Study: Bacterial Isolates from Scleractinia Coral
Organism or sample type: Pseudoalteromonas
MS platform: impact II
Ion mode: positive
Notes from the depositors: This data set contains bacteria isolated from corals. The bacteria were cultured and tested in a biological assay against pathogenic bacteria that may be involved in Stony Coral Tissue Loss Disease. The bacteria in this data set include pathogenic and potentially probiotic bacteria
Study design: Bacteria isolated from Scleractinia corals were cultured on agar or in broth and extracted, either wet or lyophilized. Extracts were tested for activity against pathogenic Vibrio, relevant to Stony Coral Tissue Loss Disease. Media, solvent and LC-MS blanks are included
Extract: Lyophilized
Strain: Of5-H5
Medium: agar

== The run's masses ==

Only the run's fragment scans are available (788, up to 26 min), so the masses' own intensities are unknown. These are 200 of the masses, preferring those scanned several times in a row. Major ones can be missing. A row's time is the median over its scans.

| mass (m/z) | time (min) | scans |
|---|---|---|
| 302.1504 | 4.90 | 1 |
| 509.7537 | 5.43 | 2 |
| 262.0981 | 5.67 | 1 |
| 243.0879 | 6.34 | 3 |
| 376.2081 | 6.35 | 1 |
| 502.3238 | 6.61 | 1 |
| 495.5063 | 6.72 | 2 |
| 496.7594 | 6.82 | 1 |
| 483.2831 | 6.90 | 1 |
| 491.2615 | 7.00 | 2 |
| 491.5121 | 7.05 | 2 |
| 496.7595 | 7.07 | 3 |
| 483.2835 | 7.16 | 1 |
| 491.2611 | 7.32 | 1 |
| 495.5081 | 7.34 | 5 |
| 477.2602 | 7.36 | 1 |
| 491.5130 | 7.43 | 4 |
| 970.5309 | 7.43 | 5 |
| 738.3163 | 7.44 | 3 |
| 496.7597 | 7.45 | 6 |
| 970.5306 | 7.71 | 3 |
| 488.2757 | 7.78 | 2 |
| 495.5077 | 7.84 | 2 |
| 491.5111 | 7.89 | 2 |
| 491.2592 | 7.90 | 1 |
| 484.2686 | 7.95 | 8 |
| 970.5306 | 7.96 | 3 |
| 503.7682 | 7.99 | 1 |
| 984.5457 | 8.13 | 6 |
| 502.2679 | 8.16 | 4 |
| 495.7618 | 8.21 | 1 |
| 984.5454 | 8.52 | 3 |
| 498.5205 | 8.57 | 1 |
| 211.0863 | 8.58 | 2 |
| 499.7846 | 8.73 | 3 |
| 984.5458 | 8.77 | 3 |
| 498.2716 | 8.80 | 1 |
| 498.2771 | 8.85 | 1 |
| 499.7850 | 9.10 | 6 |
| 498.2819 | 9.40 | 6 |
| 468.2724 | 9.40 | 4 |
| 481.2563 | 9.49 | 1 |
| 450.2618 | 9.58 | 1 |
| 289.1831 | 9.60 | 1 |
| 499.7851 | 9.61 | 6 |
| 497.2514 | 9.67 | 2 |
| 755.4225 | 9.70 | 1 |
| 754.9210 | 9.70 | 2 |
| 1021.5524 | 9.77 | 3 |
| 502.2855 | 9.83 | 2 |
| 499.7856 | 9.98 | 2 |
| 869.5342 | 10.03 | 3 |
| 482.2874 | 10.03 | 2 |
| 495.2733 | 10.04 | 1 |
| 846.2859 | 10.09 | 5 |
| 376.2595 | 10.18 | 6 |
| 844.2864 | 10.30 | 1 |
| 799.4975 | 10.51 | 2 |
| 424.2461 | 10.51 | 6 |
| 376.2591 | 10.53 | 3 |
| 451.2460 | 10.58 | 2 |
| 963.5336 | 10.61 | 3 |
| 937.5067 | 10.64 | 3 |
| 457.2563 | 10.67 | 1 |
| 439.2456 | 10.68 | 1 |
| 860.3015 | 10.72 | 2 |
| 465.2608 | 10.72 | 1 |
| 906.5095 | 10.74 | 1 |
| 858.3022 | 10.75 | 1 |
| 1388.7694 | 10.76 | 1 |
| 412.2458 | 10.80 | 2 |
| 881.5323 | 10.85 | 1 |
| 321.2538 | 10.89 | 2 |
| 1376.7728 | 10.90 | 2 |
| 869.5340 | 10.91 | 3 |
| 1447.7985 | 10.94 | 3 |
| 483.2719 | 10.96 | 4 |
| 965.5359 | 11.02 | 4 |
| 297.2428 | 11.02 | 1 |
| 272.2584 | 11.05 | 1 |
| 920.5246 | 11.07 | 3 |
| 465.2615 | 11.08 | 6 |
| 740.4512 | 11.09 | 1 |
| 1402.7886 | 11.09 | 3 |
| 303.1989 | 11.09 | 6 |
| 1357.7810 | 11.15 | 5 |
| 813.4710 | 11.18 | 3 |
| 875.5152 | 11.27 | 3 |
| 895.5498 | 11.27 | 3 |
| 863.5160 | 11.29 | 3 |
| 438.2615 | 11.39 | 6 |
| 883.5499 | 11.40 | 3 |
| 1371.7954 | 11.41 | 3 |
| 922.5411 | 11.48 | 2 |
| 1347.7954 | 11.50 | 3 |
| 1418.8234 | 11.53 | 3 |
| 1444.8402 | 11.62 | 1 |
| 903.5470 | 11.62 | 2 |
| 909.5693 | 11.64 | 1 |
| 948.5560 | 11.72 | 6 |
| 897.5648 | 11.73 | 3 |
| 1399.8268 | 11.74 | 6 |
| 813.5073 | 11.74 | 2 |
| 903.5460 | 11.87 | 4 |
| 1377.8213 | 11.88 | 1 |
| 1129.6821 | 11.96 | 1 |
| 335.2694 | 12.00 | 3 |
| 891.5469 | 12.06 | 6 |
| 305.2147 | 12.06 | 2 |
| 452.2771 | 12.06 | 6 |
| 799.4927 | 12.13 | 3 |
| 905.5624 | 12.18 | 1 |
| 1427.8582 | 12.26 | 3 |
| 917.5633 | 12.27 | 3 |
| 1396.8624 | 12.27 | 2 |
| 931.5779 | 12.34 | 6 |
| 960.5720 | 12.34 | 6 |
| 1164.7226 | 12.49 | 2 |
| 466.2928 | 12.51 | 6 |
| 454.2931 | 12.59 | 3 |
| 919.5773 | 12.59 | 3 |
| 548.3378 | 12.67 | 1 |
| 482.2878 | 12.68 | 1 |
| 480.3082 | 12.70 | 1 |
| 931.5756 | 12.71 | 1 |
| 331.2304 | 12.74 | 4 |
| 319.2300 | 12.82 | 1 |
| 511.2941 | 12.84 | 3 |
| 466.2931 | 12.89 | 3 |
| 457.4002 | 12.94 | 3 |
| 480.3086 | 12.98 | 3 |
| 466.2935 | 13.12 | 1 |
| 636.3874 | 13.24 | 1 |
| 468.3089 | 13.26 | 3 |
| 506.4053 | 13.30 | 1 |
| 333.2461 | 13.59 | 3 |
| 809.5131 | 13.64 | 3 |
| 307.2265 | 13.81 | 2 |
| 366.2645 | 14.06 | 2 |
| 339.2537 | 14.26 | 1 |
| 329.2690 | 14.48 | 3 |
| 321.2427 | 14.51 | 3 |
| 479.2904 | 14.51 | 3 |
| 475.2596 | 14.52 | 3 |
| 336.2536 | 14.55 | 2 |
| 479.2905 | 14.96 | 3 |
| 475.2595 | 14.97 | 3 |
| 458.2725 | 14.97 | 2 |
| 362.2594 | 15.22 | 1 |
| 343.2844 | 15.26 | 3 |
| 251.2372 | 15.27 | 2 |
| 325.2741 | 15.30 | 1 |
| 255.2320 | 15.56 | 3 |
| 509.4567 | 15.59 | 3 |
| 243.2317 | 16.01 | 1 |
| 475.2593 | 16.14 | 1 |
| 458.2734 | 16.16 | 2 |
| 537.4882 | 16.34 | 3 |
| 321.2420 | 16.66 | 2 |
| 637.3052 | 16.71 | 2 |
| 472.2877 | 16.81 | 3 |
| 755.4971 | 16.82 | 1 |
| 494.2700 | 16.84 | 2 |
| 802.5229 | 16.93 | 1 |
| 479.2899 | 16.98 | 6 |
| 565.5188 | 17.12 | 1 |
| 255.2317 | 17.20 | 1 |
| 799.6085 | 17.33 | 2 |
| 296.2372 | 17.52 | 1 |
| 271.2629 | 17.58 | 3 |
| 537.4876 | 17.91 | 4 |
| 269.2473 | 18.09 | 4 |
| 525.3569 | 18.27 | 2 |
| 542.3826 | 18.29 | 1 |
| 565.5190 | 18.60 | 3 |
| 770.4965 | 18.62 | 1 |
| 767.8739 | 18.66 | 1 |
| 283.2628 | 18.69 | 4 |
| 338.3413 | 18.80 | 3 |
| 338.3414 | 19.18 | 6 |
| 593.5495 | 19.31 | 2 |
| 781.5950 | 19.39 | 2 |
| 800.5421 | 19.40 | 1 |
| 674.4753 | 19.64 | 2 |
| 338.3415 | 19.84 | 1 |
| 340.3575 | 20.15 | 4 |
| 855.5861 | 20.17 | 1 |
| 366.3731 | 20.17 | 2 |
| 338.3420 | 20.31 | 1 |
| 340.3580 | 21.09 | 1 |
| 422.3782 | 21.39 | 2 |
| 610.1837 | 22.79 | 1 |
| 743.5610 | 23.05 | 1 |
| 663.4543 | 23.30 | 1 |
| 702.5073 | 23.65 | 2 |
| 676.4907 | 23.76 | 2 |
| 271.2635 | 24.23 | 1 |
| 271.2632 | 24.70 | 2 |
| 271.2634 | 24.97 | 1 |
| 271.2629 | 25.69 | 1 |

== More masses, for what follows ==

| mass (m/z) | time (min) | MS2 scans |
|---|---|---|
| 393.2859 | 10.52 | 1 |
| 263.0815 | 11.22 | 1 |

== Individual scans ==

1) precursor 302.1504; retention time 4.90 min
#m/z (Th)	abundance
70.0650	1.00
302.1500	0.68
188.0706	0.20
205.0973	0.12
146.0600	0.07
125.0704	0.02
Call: Likely prolyltryptophan, O=C(O)C(Cc1c[nH]c2ccccc12)NC(=O)C1CCCN1 or a close isomer (C16H19N3O3, [M+H]+). (p = 0.73). Class: Carboxylic acids and derivatives.
Assigned peaks:
  m/z 302.1500 precursor
  m/z 205.0973 C11H13N2O2+ (loss of C5H7NO)
  m/z 188.0706 C11H10NO2+ (loss of C5H10N2O)
  m/z 146.0600 C9H8NO+ (loss of C7H12N2O2)
  m/z 70.0650 C4H8N+

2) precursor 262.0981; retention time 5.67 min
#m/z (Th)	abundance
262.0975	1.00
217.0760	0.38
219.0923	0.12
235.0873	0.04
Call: [M+H]+ of C16H11N3O; best candidate, uncertain: 10H-indolo[3,2-b]quinoline-11-carboxamide, NC(=O)c1c2ccccc2nc2c1[nH]c1ccccc12. (p = 0.64).
Candidates for C16H11N3O [M+H]+, with the chance of each:
  10H-indolo[3,2-b]quinoline-11-carboxamide, NC(=O)c1c2ccccc2nc2c1[nH]c1ccccc12, p=64%
  not listed, p=36%
Assigned peaks:
  m/z 262.0975 precursor
  m/z 235.0873 C15H11N2O+ (loss of HCN)
  m/z 219.0923 C15H11N2+ (loss of HNCO)
  m/z 217.0760 C15H9N2+ (loss of CH3NO)

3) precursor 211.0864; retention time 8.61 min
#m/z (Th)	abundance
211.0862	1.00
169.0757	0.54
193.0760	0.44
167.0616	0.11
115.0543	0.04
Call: Likely 1-acetyl beta carboline, CC(=O)c1nccc2c1[nH]c1ccccc12 (C13H10N2O, [M+H]+). (p = 0.74).
Candidates for C13H10N2O [M+H]+, with the chance of each:
  1-acetyl beta carboline, CC(=O)c1nccc2c1[nH]c1ccccc12, p=74%
  1-(3H-benzo[e]benzimidazol-2-yl)ethanone, CC(=O)c1nc2c(ccc3ccccc32)[nH]1, p=5%
  not listed, p=21%
Assigned peaks:
  m/z 211.0862 precursor
  m/z 193.0760 C13H9N2+ (loss of H2O)
  m/z 169.0757 C11H9N2+ (loss of C2H2O)
  m/z 115.0543 C9H7+ (loss of C4H4N2O)

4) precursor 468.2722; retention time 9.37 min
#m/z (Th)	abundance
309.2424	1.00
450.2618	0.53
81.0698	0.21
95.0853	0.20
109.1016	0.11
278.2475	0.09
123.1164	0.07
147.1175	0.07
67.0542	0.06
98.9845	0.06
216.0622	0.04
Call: A weak lead: LPE 16:1;O, C21H42NO8P, [M+H]+. (p = 0.61).
Assigned peaks:
  m/z 450.2618 C21H41NO7P+ (loss of H2O)
  m/z 309.2424 C19H33O3+
  m/z 278.2475 C18H32NO+
  m/z 147.1175 C11H15+
  m/z 123.1164 C9H15+
  m/z 109.1016 C8H13+
  m/z 98.9845 H4O4P+
  m/z 95.0853 C7H11+
  m/z 81.0698 C6H9+
  m/z 67.0542 C5H7+

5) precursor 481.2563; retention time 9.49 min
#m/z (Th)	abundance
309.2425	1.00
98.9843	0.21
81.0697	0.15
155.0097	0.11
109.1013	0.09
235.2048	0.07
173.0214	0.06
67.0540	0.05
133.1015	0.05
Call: Probably LPG 16:2, C22H41O9P, as [M+H]+. (p = 0.86).
Assigned peaks:
  m/z 309.2425 C19H33O3+ (loss of C3H9O6P)
  m/z 235.2048 C16H27O+
  m/z 173.0214 C3H10O6P+
  m/z 155.0097 C3H8O5P+
  m/z 133.1015 C10H13+
  m/z 109.1013 C8H13+
  m/z 98.9843 H4O4P+
  m/z 81.0697 C6H9+
  m/z 67.0540 C5H7+

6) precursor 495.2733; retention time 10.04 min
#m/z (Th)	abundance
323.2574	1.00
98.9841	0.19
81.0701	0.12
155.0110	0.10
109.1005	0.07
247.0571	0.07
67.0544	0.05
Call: A weak lead: LPG 17:2, C23H43O9P, [M+H]+. (p = 0.60).
Assigned peaks:
  m/z 323.2574 C20H35O3+ (loss of C3H9O6P)
  m/z 247.0571 C6H16O8P+
  m/z 155.0110 C3H8O5P+
  m/z 109.1005 C8H13+
  m/z 98.9841 H4O4P+
  m/z 81.0701 C6H9+
  m/z 67.0544 C5H7+

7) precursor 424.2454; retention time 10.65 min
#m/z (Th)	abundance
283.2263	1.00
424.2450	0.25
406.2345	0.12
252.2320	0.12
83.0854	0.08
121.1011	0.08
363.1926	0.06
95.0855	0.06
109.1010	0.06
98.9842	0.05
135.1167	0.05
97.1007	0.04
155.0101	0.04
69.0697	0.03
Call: Level 3: LPE 14:1 | C19H38NO7P | [M+H]+.
Assigned peaks:
  m/z 424.2450 precursor
  m/z 406.2345 C19H37NO6P+ (loss of H2O)
  m/z 363.1926 C17H32O6P+ (loss of C2H7NO)
  m/z 283.2263 C17H31O3+ (loss of C2H8NO4P)
  m/z 252.2320 C16H30NO+ (loss of C3H9O6P)
  m/z 135.1167 C10H15+
  m/z 121.1011 C9H13+
  m/z 109.1010 C8H13+
  m/z 98.9842 H4O4P+
  m/z 95.0855 C7H11+
  m/z 83.0854 C6H11+

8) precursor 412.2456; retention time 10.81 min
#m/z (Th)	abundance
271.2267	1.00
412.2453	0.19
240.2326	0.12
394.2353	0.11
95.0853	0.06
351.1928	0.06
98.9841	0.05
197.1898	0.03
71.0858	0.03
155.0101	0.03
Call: lysophosphatidylethanolamine; LPE 13:0; C18H38NO7P; [M+H]+.
Assigned peaks:
  m/z 412.2453 precursor
  m/z 394.2353 C18H37NO6P+ (loss of H2O)
  m/z 351.1928 C16H32O6P+ (loss of C2H7NO)
  m/z 271.2267 C16H31O3+ (loss of C2H8NO4P)
  m/z 240.2326 C15H30NO+ (loss of C3H9O6P)
  m/z 98.9841 H4O4P+
  m/z 95.0853 C7H11+

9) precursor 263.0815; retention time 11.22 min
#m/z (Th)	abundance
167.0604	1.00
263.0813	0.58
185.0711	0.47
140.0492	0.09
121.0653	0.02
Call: [M+H]+ of C16H10N2O2; best candidate, uncertain: furan-2-yl(9H-pyrido[3,4-b]indol-1-yl)methanone, O=C(c1ccco1)c1nccc2c1[nH]c1ccccc12. (p = 0.65).
Candidates for C16H10N2O2 [M+H]+, with the chance of each:
  furan-2-yl(9H-pyrido[3,4-b]indol-1-yl)methanone, O=C(c1ccco1)c1nccc2c1[nH]c1ccccc12, p=65%
  furan-2-yl(pyrrolo[1,2-a]quinoxalin-4-yl)methanone, O=C(c1ccco1)c1nc2ccccc2n2cccc12, p=3%
  not listed, p=32%
Assigned peaks:
  m/z 263.0813 precursor
  m/z 167.0604 C11H7N2+ (loss of C5H4O2)
  m/z 140.0492 C10H6N+ (loss of C6H5NO2)

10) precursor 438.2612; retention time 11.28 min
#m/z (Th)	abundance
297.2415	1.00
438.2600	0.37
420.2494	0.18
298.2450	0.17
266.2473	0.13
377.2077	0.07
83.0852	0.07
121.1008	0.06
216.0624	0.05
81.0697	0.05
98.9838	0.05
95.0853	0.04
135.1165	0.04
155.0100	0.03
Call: [M+H]+ of LPE 15:1, C20H40NO7P (rule-based lipid annotation).
Assigned peaks:
  m/z 438.2600 precursor
  m/z 420.2494 C20H39NO6P+ (loss of H2O)
  m/z 377.2077 C18H34O6P+ (loss of C2H7NO)
  m/z 297.2415 C18H33O3+ (loss of C2H8NO4P)
  m/z 266.2473 C17H32NO+ (loss of C3H9O6P)
  m/z 216.0624 C5H15NO6P+
  m/z 121.1008 C9H13+
  m/z 98.9838 H4O4P+
  m/z 83.0852 C6H11+
  m/z 81.0697 C6H9+

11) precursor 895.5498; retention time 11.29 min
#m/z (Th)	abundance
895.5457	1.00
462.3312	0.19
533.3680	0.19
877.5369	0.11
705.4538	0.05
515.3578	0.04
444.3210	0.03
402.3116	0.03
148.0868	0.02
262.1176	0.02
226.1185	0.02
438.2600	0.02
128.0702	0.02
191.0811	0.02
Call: [M+H]+ of C43H74N8O12; a weak lead is Pseudoalteropeptide A, CCCCCCC=CCCCCCCCC(=O)NC(Cc1cnc[nH]1)C(O)CC(O)CC(=O)NC(C)C(=O)NC(CCCN(O)C(C)=O)C(=O)NC(CCCN(O)C(C)=O)C(=O)O or something close to it. (p = 0.62).
Assigned peaks:
  m/z 895.5457 precursor
  m/z 877.5369 C43H73N8O11+ (loss of H2O)
  m/z 402.3116 C24H40N3O2+
  m/z 262.1176 C13H16N3O3+
  m/z 226.1185 C10H16N3O3+
  m/z 191.0811 C10H11N2O2+
  m/z 148.0868 C8H10N3+
  m/z 128.0702 C6H10NO2+

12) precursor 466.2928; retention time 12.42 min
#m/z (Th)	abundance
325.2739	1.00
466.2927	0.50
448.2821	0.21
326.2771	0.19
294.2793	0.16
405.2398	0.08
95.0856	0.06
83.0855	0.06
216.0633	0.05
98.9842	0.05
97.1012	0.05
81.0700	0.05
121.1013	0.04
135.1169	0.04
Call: Fragments are those of a lysophosphatidylethanolamine. Mass fits LPE 17:1, C22H44NO7P, as [M+H]+.
Assigned peaks:
  m/z 466.2927 precursor
  m/z 448.2821 C22H43NO6P+ (loss of H2O)
  m/z 405.2398 C20H38O6P+ (loss of C2H7NO)
  m/z 325.2739 C20H37O3+ (loss of C2H8NO4P)
  m/z 294.2793 C19H36NO+ (loss of C3H9O6P)
  m/z 216.0633 C5H15NO6P+
  m/z 121.1013 C9H13+
  m/z 98.9842 H4O4P+
  m/z 97.1012 C7H13+
  m/z 95.0856 C7H11+
  m/z 83.0855 C6H11+
  m/z 81.0700 C6H9+

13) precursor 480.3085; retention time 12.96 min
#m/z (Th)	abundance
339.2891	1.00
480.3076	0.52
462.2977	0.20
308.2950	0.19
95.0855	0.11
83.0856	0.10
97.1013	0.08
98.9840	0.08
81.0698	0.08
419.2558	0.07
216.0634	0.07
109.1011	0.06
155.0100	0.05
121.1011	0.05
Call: lysophosphatidylethanolamine; LPE 18:1; C23H46NO7P; [M+H]+.
Assigned peaks:
  m/z 480.3076 precursor
  m/z 462.2977 C23H45NO6P+ (loss of H2O)
  m/z 419.2558 C21H40O6P+ (loss of C2H7NO)
  m/z 339.2891 C21H39O3+ (loss of C2H8NO4P)
  m/z 308.2950 C20H38NO+ (loss of C3H9O6P)
  m/z 216.0634 C5H15NO6P+
  m/z 155.0100 C3H8O5P+
  m/z 121.1011 C9H13+
  m/z 109.1011 C8H13+
  m/z 98.9840 H4O4P+
  m/z 97.1013 C7H13+
  m/z 95.0855 C7H11+
  m/z 83.0856 C6H11+
  m/z 81.0698 C6H9+

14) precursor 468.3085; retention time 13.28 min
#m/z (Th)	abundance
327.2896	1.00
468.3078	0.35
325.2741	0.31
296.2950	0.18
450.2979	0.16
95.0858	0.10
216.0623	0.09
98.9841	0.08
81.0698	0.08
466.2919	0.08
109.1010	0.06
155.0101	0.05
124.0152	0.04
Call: Fragments are those of a lysophosphatidylethanolamine. Mass fits LPE 17:0, C22H46NO7P, as [M+H]+.
Assigned peaks:
  m/z 468.3078 precursor
  m/z 450.2979 C22H45NO6P+ (loss of H2O)
  m/z 327.2896 C20H39O3+ (loss of C2H8NO4P)
  m/z 325.2741 C20H37O3+
  m/z 296.2950 C19H38NO+ (loss of C3H9O6P)
  m/z 216.0623 C5H15NO6P+
  m/z 155.0101 C3H8O5P+
  m/z 109.1010 C8H13+
  m/z 98.9841 H4O4P+
  m/z 95.0858 C7H11+
  m/z 81.0698 C6H9+

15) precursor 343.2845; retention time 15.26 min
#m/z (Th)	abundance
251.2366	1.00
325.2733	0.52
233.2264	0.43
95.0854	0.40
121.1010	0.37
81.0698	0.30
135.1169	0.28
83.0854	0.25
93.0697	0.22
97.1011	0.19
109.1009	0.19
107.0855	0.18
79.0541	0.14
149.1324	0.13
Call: [M+H]+ of MG 17:1, C20H38O4. (p = 0.97).
Assigned peaks:
  m/z 325.2733 C20H37O3+ (loss of H2O)
  m/z 251.2366 C17H31O+ (loss of C3H8O3)
  m/z 233.2264 C17H29+
  m/z 149.1324 C11H17+
  m/z 135.1169 C10H15+
  m/z 121.1010 C9H13+
  m/z 109.1009 C8H13+
  m/z 107.0855 C8H11+
  m/z 97.1011 C7H13+
  m/z 95.0854 C7H11+
  m/z 93.0697 C7H9+
  m/z 83.0854 C6H11+
  m/z 81.0698 C6H9+
  m/z 79.0541 C6H7+

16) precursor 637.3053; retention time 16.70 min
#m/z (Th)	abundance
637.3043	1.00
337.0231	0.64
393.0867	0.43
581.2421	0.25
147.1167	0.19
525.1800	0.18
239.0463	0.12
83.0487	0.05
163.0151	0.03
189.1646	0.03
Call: [M+H]+ of C33H50O8P2; best candidate, uncertain: CC(C)(C)c1ccc(OP2(=O)OCC3(CO2)COP(=O)(Oc2ccc(C(C)(C)C)cc2C(C)(C)C)OC3)c(C(C)(C)C)c1. (p = 0.63).
Candidates for C33H50O8P2 [M+H]+, with the chance of each:
  CC(C)(C)c1ccc(OP2(=O)OCC3(CO2)COP(=O)(Oc2ccc(C(C)(C)C)cc2C(C)(C)C)OC3)c(C(C)(C)C)c1, p=63%
  not listed, p=37%
Assigned peaks:
  m/z 637.3043 precursor
  m/z 581.2421 C29H43O8P2+ (loss of C4H8)
  m/z 525.1800 C25H35O8P2+ (loss of C8H16)
  m/z 393.0867 C15H23O8P2+
  m/z 337.0231 C11H15O8P2+
  m/z 239.0463 C11H12O4P+
  m/z 189.1646 C14H21+
  m/z 163.0151 C5H8O4P+
  m/z 147.1167 C11H15+
  m/z 83.0487 C5H7O+

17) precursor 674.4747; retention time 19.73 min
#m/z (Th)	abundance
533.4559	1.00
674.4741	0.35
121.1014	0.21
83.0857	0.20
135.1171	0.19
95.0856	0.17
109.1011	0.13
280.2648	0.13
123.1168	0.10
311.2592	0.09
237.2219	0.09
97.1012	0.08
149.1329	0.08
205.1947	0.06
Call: PE 31:2, C36H68NO8P, [M+H]+; phosphatidylethanolamine by its class-specific fragments.
Assigned peaks:
  m/z 674.4741 precursor
  m/z 533.4559 C34H61O4+ (loss of C2H8NO4P)
  m/z 311.2592 C19H35O3+
  m/z 280.2648 C18H34NO+
  m/z 237.2219 C16H29O+
  m/z 205.1947 C15H25+
  m/z 149.1329 C11H17+
  m/z 135.1171 C10H15+
  m/z 123.1168 C9H15+
  m/z 121.1014 C9H13+
  m/z 109.1011 C8H13+
  m/z 97.1012 C7H13+
  m/z 95.0856 C7H11+
  m/z 83.0857 C6H11+

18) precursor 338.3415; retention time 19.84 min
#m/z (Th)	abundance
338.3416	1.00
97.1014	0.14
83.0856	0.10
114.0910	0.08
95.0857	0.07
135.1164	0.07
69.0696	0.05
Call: A weak lead: FA 22:1 amide, C22H43NO, [M+H]+. (p = 0.52).
Assigned peaks:
  m/z 338.3416 precursor
  m/z 135.1164 C10H15+
  m/z 114.0910 C6H12NO+
  m/z 97.1014 C7H13+
  m/z 95.0857 C7H11+
  m/z 83.0856 C6H11+
  m/z 69.0696 C5H9+

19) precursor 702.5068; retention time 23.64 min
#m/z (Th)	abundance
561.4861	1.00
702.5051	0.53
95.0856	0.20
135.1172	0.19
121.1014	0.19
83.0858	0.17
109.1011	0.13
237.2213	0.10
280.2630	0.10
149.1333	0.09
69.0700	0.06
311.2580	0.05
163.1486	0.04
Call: [M+H]+ of PE 33:2, C38H72NO8P (rule-based lipid annotation).
Assigned peaks:
  m/z 702.5051 precursor
  m/z 561.4861 C36H65O4+ (loss of C2H8NO4P)
  m/z 311.2580 C19H35O3+
  m/z 280.2630 C18H34NO+
  m/z 237.2213 C16H29O+
  m/z 163.1486 C12H19+
  m/z 149.1333 C11H17+
  m/z 135.1172 C10H15+
  m/z 121.1014 C9H13+
  m/z 109.1011 C8H13+
  m/z 95.0856 C7H11+
  m/z 83.0858 C6H11+
  m/z 69.0700 C5H9+

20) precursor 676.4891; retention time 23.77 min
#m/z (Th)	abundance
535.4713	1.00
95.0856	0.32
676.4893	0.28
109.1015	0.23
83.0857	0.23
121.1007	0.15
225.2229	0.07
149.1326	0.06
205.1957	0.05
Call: Fragments are those of a phosphatidylethanolamine. Mass fits PE 31:1, C36H70NO8P, as [M+H]+.
Assigned peaks:
  m/z 676.4893 precursor
  m/z 535.4713 C34H63O4+ (loss of C2H8NO4P)
  m/z 205.1957 C15H25+
  m/z 149.1326 C11H17+
  m/z 121.1007 C9H13+
  m/z 109.1015 C8H13+
  m/z 95.0856 C7H11+
  m/z 83.0857 C6H11+

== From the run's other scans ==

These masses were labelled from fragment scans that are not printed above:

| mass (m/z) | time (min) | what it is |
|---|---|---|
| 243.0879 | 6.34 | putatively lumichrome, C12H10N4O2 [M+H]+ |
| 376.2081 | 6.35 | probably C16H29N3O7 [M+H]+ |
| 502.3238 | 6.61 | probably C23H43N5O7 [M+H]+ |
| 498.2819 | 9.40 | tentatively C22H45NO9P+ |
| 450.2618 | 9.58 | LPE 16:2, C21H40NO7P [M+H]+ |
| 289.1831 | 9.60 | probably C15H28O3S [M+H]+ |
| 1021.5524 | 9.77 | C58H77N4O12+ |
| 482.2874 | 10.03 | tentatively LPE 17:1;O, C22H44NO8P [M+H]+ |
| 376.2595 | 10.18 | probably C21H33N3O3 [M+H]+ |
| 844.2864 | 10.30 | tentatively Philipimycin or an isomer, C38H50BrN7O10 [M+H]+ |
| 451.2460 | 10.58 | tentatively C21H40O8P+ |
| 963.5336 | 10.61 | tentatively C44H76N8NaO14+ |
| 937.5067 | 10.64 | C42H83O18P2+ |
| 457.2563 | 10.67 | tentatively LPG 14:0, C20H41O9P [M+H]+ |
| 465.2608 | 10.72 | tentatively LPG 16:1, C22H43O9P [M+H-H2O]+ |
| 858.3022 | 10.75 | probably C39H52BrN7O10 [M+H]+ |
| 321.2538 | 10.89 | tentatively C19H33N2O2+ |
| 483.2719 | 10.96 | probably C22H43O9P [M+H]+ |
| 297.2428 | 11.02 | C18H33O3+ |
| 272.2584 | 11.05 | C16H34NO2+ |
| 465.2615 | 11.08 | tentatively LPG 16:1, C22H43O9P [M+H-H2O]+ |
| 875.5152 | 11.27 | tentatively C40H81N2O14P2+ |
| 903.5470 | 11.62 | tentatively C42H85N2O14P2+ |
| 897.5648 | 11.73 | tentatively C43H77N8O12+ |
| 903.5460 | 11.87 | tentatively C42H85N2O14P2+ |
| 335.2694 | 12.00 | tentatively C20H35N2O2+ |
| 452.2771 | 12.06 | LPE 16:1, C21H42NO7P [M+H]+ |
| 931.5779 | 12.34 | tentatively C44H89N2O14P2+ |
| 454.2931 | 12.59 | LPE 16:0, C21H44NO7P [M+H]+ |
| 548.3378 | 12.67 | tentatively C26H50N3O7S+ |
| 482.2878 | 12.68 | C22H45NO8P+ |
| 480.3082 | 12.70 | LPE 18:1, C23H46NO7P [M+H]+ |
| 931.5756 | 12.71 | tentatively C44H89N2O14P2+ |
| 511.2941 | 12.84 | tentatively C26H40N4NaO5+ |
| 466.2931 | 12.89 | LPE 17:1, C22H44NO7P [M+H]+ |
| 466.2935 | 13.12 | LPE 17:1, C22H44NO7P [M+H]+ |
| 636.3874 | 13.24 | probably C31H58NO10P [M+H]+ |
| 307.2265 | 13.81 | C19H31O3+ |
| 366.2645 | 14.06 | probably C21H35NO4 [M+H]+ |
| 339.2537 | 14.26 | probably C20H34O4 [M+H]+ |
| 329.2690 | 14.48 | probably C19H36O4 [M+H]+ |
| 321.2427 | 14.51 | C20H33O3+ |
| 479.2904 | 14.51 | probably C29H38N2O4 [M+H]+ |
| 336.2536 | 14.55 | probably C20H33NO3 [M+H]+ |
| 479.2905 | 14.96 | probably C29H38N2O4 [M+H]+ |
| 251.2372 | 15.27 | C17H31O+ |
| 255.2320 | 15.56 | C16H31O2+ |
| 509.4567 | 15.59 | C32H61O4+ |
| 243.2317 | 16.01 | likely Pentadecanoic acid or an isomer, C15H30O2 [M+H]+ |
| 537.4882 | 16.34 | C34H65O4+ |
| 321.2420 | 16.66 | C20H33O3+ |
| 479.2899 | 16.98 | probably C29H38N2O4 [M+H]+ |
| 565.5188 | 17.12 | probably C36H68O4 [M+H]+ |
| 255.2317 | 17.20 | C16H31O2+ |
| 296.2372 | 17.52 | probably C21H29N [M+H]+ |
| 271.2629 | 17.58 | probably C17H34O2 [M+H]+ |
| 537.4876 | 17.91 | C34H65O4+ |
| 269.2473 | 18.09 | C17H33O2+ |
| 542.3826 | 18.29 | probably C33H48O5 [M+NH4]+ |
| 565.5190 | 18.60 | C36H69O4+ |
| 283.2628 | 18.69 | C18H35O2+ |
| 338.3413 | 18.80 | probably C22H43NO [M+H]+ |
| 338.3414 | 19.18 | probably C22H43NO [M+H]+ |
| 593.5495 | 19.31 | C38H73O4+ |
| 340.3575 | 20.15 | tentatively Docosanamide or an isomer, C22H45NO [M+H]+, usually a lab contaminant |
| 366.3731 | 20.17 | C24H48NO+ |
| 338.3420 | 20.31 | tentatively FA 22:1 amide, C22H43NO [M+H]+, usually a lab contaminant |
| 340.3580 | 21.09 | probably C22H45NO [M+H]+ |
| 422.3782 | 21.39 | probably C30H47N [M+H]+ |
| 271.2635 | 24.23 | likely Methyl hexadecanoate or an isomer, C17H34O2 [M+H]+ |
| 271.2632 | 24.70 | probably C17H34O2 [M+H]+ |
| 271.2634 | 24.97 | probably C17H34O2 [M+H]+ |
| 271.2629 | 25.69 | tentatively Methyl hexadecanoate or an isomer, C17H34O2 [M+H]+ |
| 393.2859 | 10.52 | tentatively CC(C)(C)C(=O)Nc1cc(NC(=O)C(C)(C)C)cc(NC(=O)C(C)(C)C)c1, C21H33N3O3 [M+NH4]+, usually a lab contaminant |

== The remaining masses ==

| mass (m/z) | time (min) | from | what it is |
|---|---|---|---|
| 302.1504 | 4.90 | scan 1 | likely prolyltryptophan or an isomer, C16H19N3O3 [M+H]+ |
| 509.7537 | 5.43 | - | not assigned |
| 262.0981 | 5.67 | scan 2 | tentatively 10H-indolo[3,2-b]quinoline-11-carboxamide, C16H11N3O [M+H]+ |
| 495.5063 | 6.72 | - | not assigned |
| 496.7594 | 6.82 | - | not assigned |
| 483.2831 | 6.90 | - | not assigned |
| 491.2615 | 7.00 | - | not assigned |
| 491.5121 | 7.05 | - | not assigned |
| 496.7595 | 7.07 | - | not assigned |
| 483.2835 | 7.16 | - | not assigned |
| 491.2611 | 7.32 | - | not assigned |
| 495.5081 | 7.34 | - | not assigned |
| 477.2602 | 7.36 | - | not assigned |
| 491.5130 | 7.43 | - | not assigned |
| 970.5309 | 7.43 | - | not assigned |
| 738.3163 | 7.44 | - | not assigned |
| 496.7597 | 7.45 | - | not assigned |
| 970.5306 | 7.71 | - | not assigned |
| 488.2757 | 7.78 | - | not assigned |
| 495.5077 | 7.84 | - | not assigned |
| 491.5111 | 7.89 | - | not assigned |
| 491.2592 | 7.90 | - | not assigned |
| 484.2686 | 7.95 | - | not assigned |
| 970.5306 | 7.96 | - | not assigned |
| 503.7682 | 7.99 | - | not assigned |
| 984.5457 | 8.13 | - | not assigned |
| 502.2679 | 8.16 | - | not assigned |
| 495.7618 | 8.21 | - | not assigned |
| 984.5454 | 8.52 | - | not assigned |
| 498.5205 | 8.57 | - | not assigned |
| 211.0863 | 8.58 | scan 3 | likely 1-acetyl beta carboline, C13H10N2O [M+H]+ |
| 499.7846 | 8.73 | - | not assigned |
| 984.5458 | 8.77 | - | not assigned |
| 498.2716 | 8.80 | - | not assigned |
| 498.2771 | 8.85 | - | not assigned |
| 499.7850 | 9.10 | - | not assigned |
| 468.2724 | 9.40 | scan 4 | tentatively LPE 16:1;O, C21H42NO8P [M+H]+ |
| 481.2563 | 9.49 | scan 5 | likely LPG 16:2, C22H41O9P [M+H]+ |
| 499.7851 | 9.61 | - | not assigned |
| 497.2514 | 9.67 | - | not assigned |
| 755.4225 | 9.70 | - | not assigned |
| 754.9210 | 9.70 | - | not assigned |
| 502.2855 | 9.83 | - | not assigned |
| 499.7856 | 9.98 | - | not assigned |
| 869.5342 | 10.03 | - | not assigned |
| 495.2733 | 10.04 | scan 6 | tentatively LPG 17:2, C23H43O9P [M+H]+ |
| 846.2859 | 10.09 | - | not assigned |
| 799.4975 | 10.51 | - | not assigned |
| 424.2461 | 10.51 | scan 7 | LPE 14:1, C19H38NO7P [M+H]+ |
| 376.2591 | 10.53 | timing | probably [M+H]+ of the molecule that gives 393.2859 (C21H33N3O3), usually a lab contaminant |
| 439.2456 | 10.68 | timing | probably [M+H-H2O]+ of the molecule that gives 457.2563 (tentatively LPG 14:0) |
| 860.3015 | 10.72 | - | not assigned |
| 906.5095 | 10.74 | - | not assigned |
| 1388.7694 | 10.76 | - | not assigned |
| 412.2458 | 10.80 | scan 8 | LPE 13:0, C18H38NO7P [M+H]+ |
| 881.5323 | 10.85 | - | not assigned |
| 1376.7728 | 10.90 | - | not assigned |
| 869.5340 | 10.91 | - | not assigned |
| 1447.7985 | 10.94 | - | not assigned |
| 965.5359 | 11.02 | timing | probably [2M+H]+ of the molecule that gives 465.2615 (tentatively LPG 16:1) |
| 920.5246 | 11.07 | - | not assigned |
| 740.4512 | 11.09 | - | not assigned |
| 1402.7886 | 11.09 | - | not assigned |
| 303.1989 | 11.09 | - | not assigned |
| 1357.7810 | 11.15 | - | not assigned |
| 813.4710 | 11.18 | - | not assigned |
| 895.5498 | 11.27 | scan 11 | tentatively Pseudoalteropeptide A or an isomer, C43H74N8O12 [M+H]+ |
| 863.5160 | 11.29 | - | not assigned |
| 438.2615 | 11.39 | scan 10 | LPE 15:1, C20H40NO7P [M+H]+ |
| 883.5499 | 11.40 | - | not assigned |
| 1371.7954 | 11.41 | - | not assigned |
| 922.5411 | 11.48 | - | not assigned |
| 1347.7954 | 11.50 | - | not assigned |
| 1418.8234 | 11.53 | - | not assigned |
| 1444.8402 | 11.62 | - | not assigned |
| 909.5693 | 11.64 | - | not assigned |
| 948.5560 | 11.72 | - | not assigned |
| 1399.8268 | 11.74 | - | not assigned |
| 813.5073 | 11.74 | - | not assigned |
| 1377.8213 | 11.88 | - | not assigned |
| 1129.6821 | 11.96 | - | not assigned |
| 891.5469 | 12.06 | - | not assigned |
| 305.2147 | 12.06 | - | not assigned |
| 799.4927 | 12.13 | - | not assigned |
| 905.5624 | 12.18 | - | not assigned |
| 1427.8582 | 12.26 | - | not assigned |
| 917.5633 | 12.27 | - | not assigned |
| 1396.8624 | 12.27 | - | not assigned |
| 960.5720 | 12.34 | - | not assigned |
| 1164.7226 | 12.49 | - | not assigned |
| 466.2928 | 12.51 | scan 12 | LPE 17:1, C22H44NO7P [M+H]+ |
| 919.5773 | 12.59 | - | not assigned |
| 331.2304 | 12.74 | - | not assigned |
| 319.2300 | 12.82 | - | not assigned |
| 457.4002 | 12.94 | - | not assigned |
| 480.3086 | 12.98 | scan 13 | LPE 18:1, C23H46NO7P [M+H]+ |
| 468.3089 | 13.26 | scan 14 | LPE 17:0, C22H46NO7P [M+H]+ |
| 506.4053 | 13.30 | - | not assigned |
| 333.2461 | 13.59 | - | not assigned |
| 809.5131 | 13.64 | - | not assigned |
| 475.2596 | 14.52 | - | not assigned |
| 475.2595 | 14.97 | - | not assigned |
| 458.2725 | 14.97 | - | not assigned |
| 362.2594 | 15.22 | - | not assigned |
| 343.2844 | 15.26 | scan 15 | MG 17:1, C20H38O4 [M+H]+ |
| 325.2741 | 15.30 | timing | probably [M+H-H2O]+ of the molecule that gives 343.2844 (MG 17:1) |
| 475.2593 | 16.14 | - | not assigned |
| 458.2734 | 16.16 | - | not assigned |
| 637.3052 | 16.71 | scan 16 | tentatively CC(C)(C)c1ccc(OP2(=O)OCC3(CO2)COP(=O)(Oc2ccc(C(C)(C)C)cc2C(C)(C)C)OC3)c(C(C)(C)C)c1, C33H50O8P2 [M+H]+, usually a lab contaminant |
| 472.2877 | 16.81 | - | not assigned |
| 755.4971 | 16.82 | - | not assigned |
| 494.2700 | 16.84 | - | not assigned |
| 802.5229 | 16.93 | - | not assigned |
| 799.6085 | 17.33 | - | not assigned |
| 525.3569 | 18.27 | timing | probably [M+H]+ of the molecule that gives 542.3826 (C33H48O5) |
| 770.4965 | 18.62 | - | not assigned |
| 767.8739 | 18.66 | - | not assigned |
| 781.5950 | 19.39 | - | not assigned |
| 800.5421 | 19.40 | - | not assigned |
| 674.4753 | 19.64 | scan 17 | PE 31:2, C36H68NO8P [M+H]+ |
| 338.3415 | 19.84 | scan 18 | tentatively FA 22:1 amide, C22H43NO [M+H]+, usually a lab contaminant |
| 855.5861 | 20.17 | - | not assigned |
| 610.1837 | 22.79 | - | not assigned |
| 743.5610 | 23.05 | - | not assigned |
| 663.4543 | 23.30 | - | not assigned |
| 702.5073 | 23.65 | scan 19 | PE 33:2, C38H72NO8P [M+H]+ |
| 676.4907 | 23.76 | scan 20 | PE 31:1, C36H70NO8P [M+H]+ |
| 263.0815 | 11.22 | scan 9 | tentatively furan-2-yl(9H-pyrido[3,4-b]indol-1-yl)methanone, C16H10N2O2 [M+H]+ |

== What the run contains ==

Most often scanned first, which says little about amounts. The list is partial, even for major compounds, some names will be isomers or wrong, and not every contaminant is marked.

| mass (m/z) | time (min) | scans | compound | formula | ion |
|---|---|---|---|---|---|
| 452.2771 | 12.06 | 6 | LPE 16:1 | C21H42NO7P | [M+H]+ |
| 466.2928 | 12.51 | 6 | LPE 17:1 | C22H44NO7P | [M+H]+ |
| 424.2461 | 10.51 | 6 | LPE 14:1 | C19H38NO7P | [M+H]+ |
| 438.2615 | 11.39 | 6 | LPE 15:1 | C20H40NO7P | [M+H]+ |
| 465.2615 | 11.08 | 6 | tentatively LPG 16:1 | C22H43O9P | [M+H-H2O]+ |
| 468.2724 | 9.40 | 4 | tentatively LPE 16:1;O | C21H42NO8P | [M+H]+ |
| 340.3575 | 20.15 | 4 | tentatively Docosanamide or an isomer, usually a lab contaminant | C22H45NO | [M+H]+ |
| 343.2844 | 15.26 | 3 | MG 17:1 | C20H38O4 | [M+H]+ |
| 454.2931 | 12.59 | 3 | LPE 16:0 | C21H44NO7P | [M+H]+ |
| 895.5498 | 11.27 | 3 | tentatively Pseudoalteropeptide A or an isomer | C43H74N8O12 | [M+H]+ |
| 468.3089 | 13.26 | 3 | LPE 17:0 | C22H46NO7P | [M+H]+ |
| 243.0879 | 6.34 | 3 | putatively lumichrome | C12H10N4O2 | [M+H]+ |
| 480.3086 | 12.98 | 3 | LPE 18:1 | C23H46NO7P | [M+H]+ |
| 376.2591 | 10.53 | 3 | tentatively CC(C)(C)C(=O)Nc1cc(NC(=O)C(C)(C)C)cc(NC(=O)C(C)(C)C)c1, usually a lab contaminant | C21H33N3O3 | probably [M+H]+ |
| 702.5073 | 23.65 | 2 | PE 33:2 | C38H72NO8P | [M+H]+ |
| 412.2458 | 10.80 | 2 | LPE 13:0 | C18H38NO7P | [M+H]+ |
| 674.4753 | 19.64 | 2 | PE 31:2 | C36H68NO8P | [M+H]+ |
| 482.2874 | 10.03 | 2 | tentatively LPE 17:1;O | C22H44NO8P | [M+H]+ |
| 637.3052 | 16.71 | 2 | tentatively CC(C)(C)c1ccc(OP2(=O)OCC3(CO2)COP(=O)(Oc2ccc(C(C)(C)C)cc2C(C)(C)C)OC3)c(C(C)(C)C)c1, usually a lab contaminant | C33H50O8P2 | [M+H]+ |
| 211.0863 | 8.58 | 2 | likely 1-acetyl beta carboline | C13H10N2O | [M+H]+ |
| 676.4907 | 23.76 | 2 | PE 31:1 | C36H70NO8P | [M+H]+ |
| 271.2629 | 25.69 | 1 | tentatively Methyl hexadecanoate or an isomer | C17H34O2 | [M+H]+ |
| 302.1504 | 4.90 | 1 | likely prolyltryptophan or an isomer | C16H19N3O3 | [M+H]+ |
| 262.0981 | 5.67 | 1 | tentatively 10H-indolo[3,2-b]quinoline-11-carboxamide | C16H11N3O | [M+H]+ |
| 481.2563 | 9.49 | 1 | likely LPG 16:2 | C22H41O9P | [M+H]+ |
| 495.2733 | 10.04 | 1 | tentatively LPG 17:2 | C23H43O9P | [M+H]+ |
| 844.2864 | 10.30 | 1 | tentatively Philipimycin or an isomer | C38H50BrN7O10 | [M+H]+ |
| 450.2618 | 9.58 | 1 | LPE 16:2 | C21H40NO7P | [M+H]+ |
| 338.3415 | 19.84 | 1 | tentatively FA 22:1 amide, usually a lab contaminant | C22H43NO | [M+H]+ |
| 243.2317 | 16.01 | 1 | likely Pentadecanoic acid or an isomer | C15H30O2 | [M+H]+ |
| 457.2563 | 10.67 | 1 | tentatively LPG 14:0 | C20H41O9P | [M+H]+ |
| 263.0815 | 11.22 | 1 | tentatively furan-2-yl(9H-pyrido[3,4-b]indol-1-yl)methanone | C16H10N2O2 | [M+H]+ |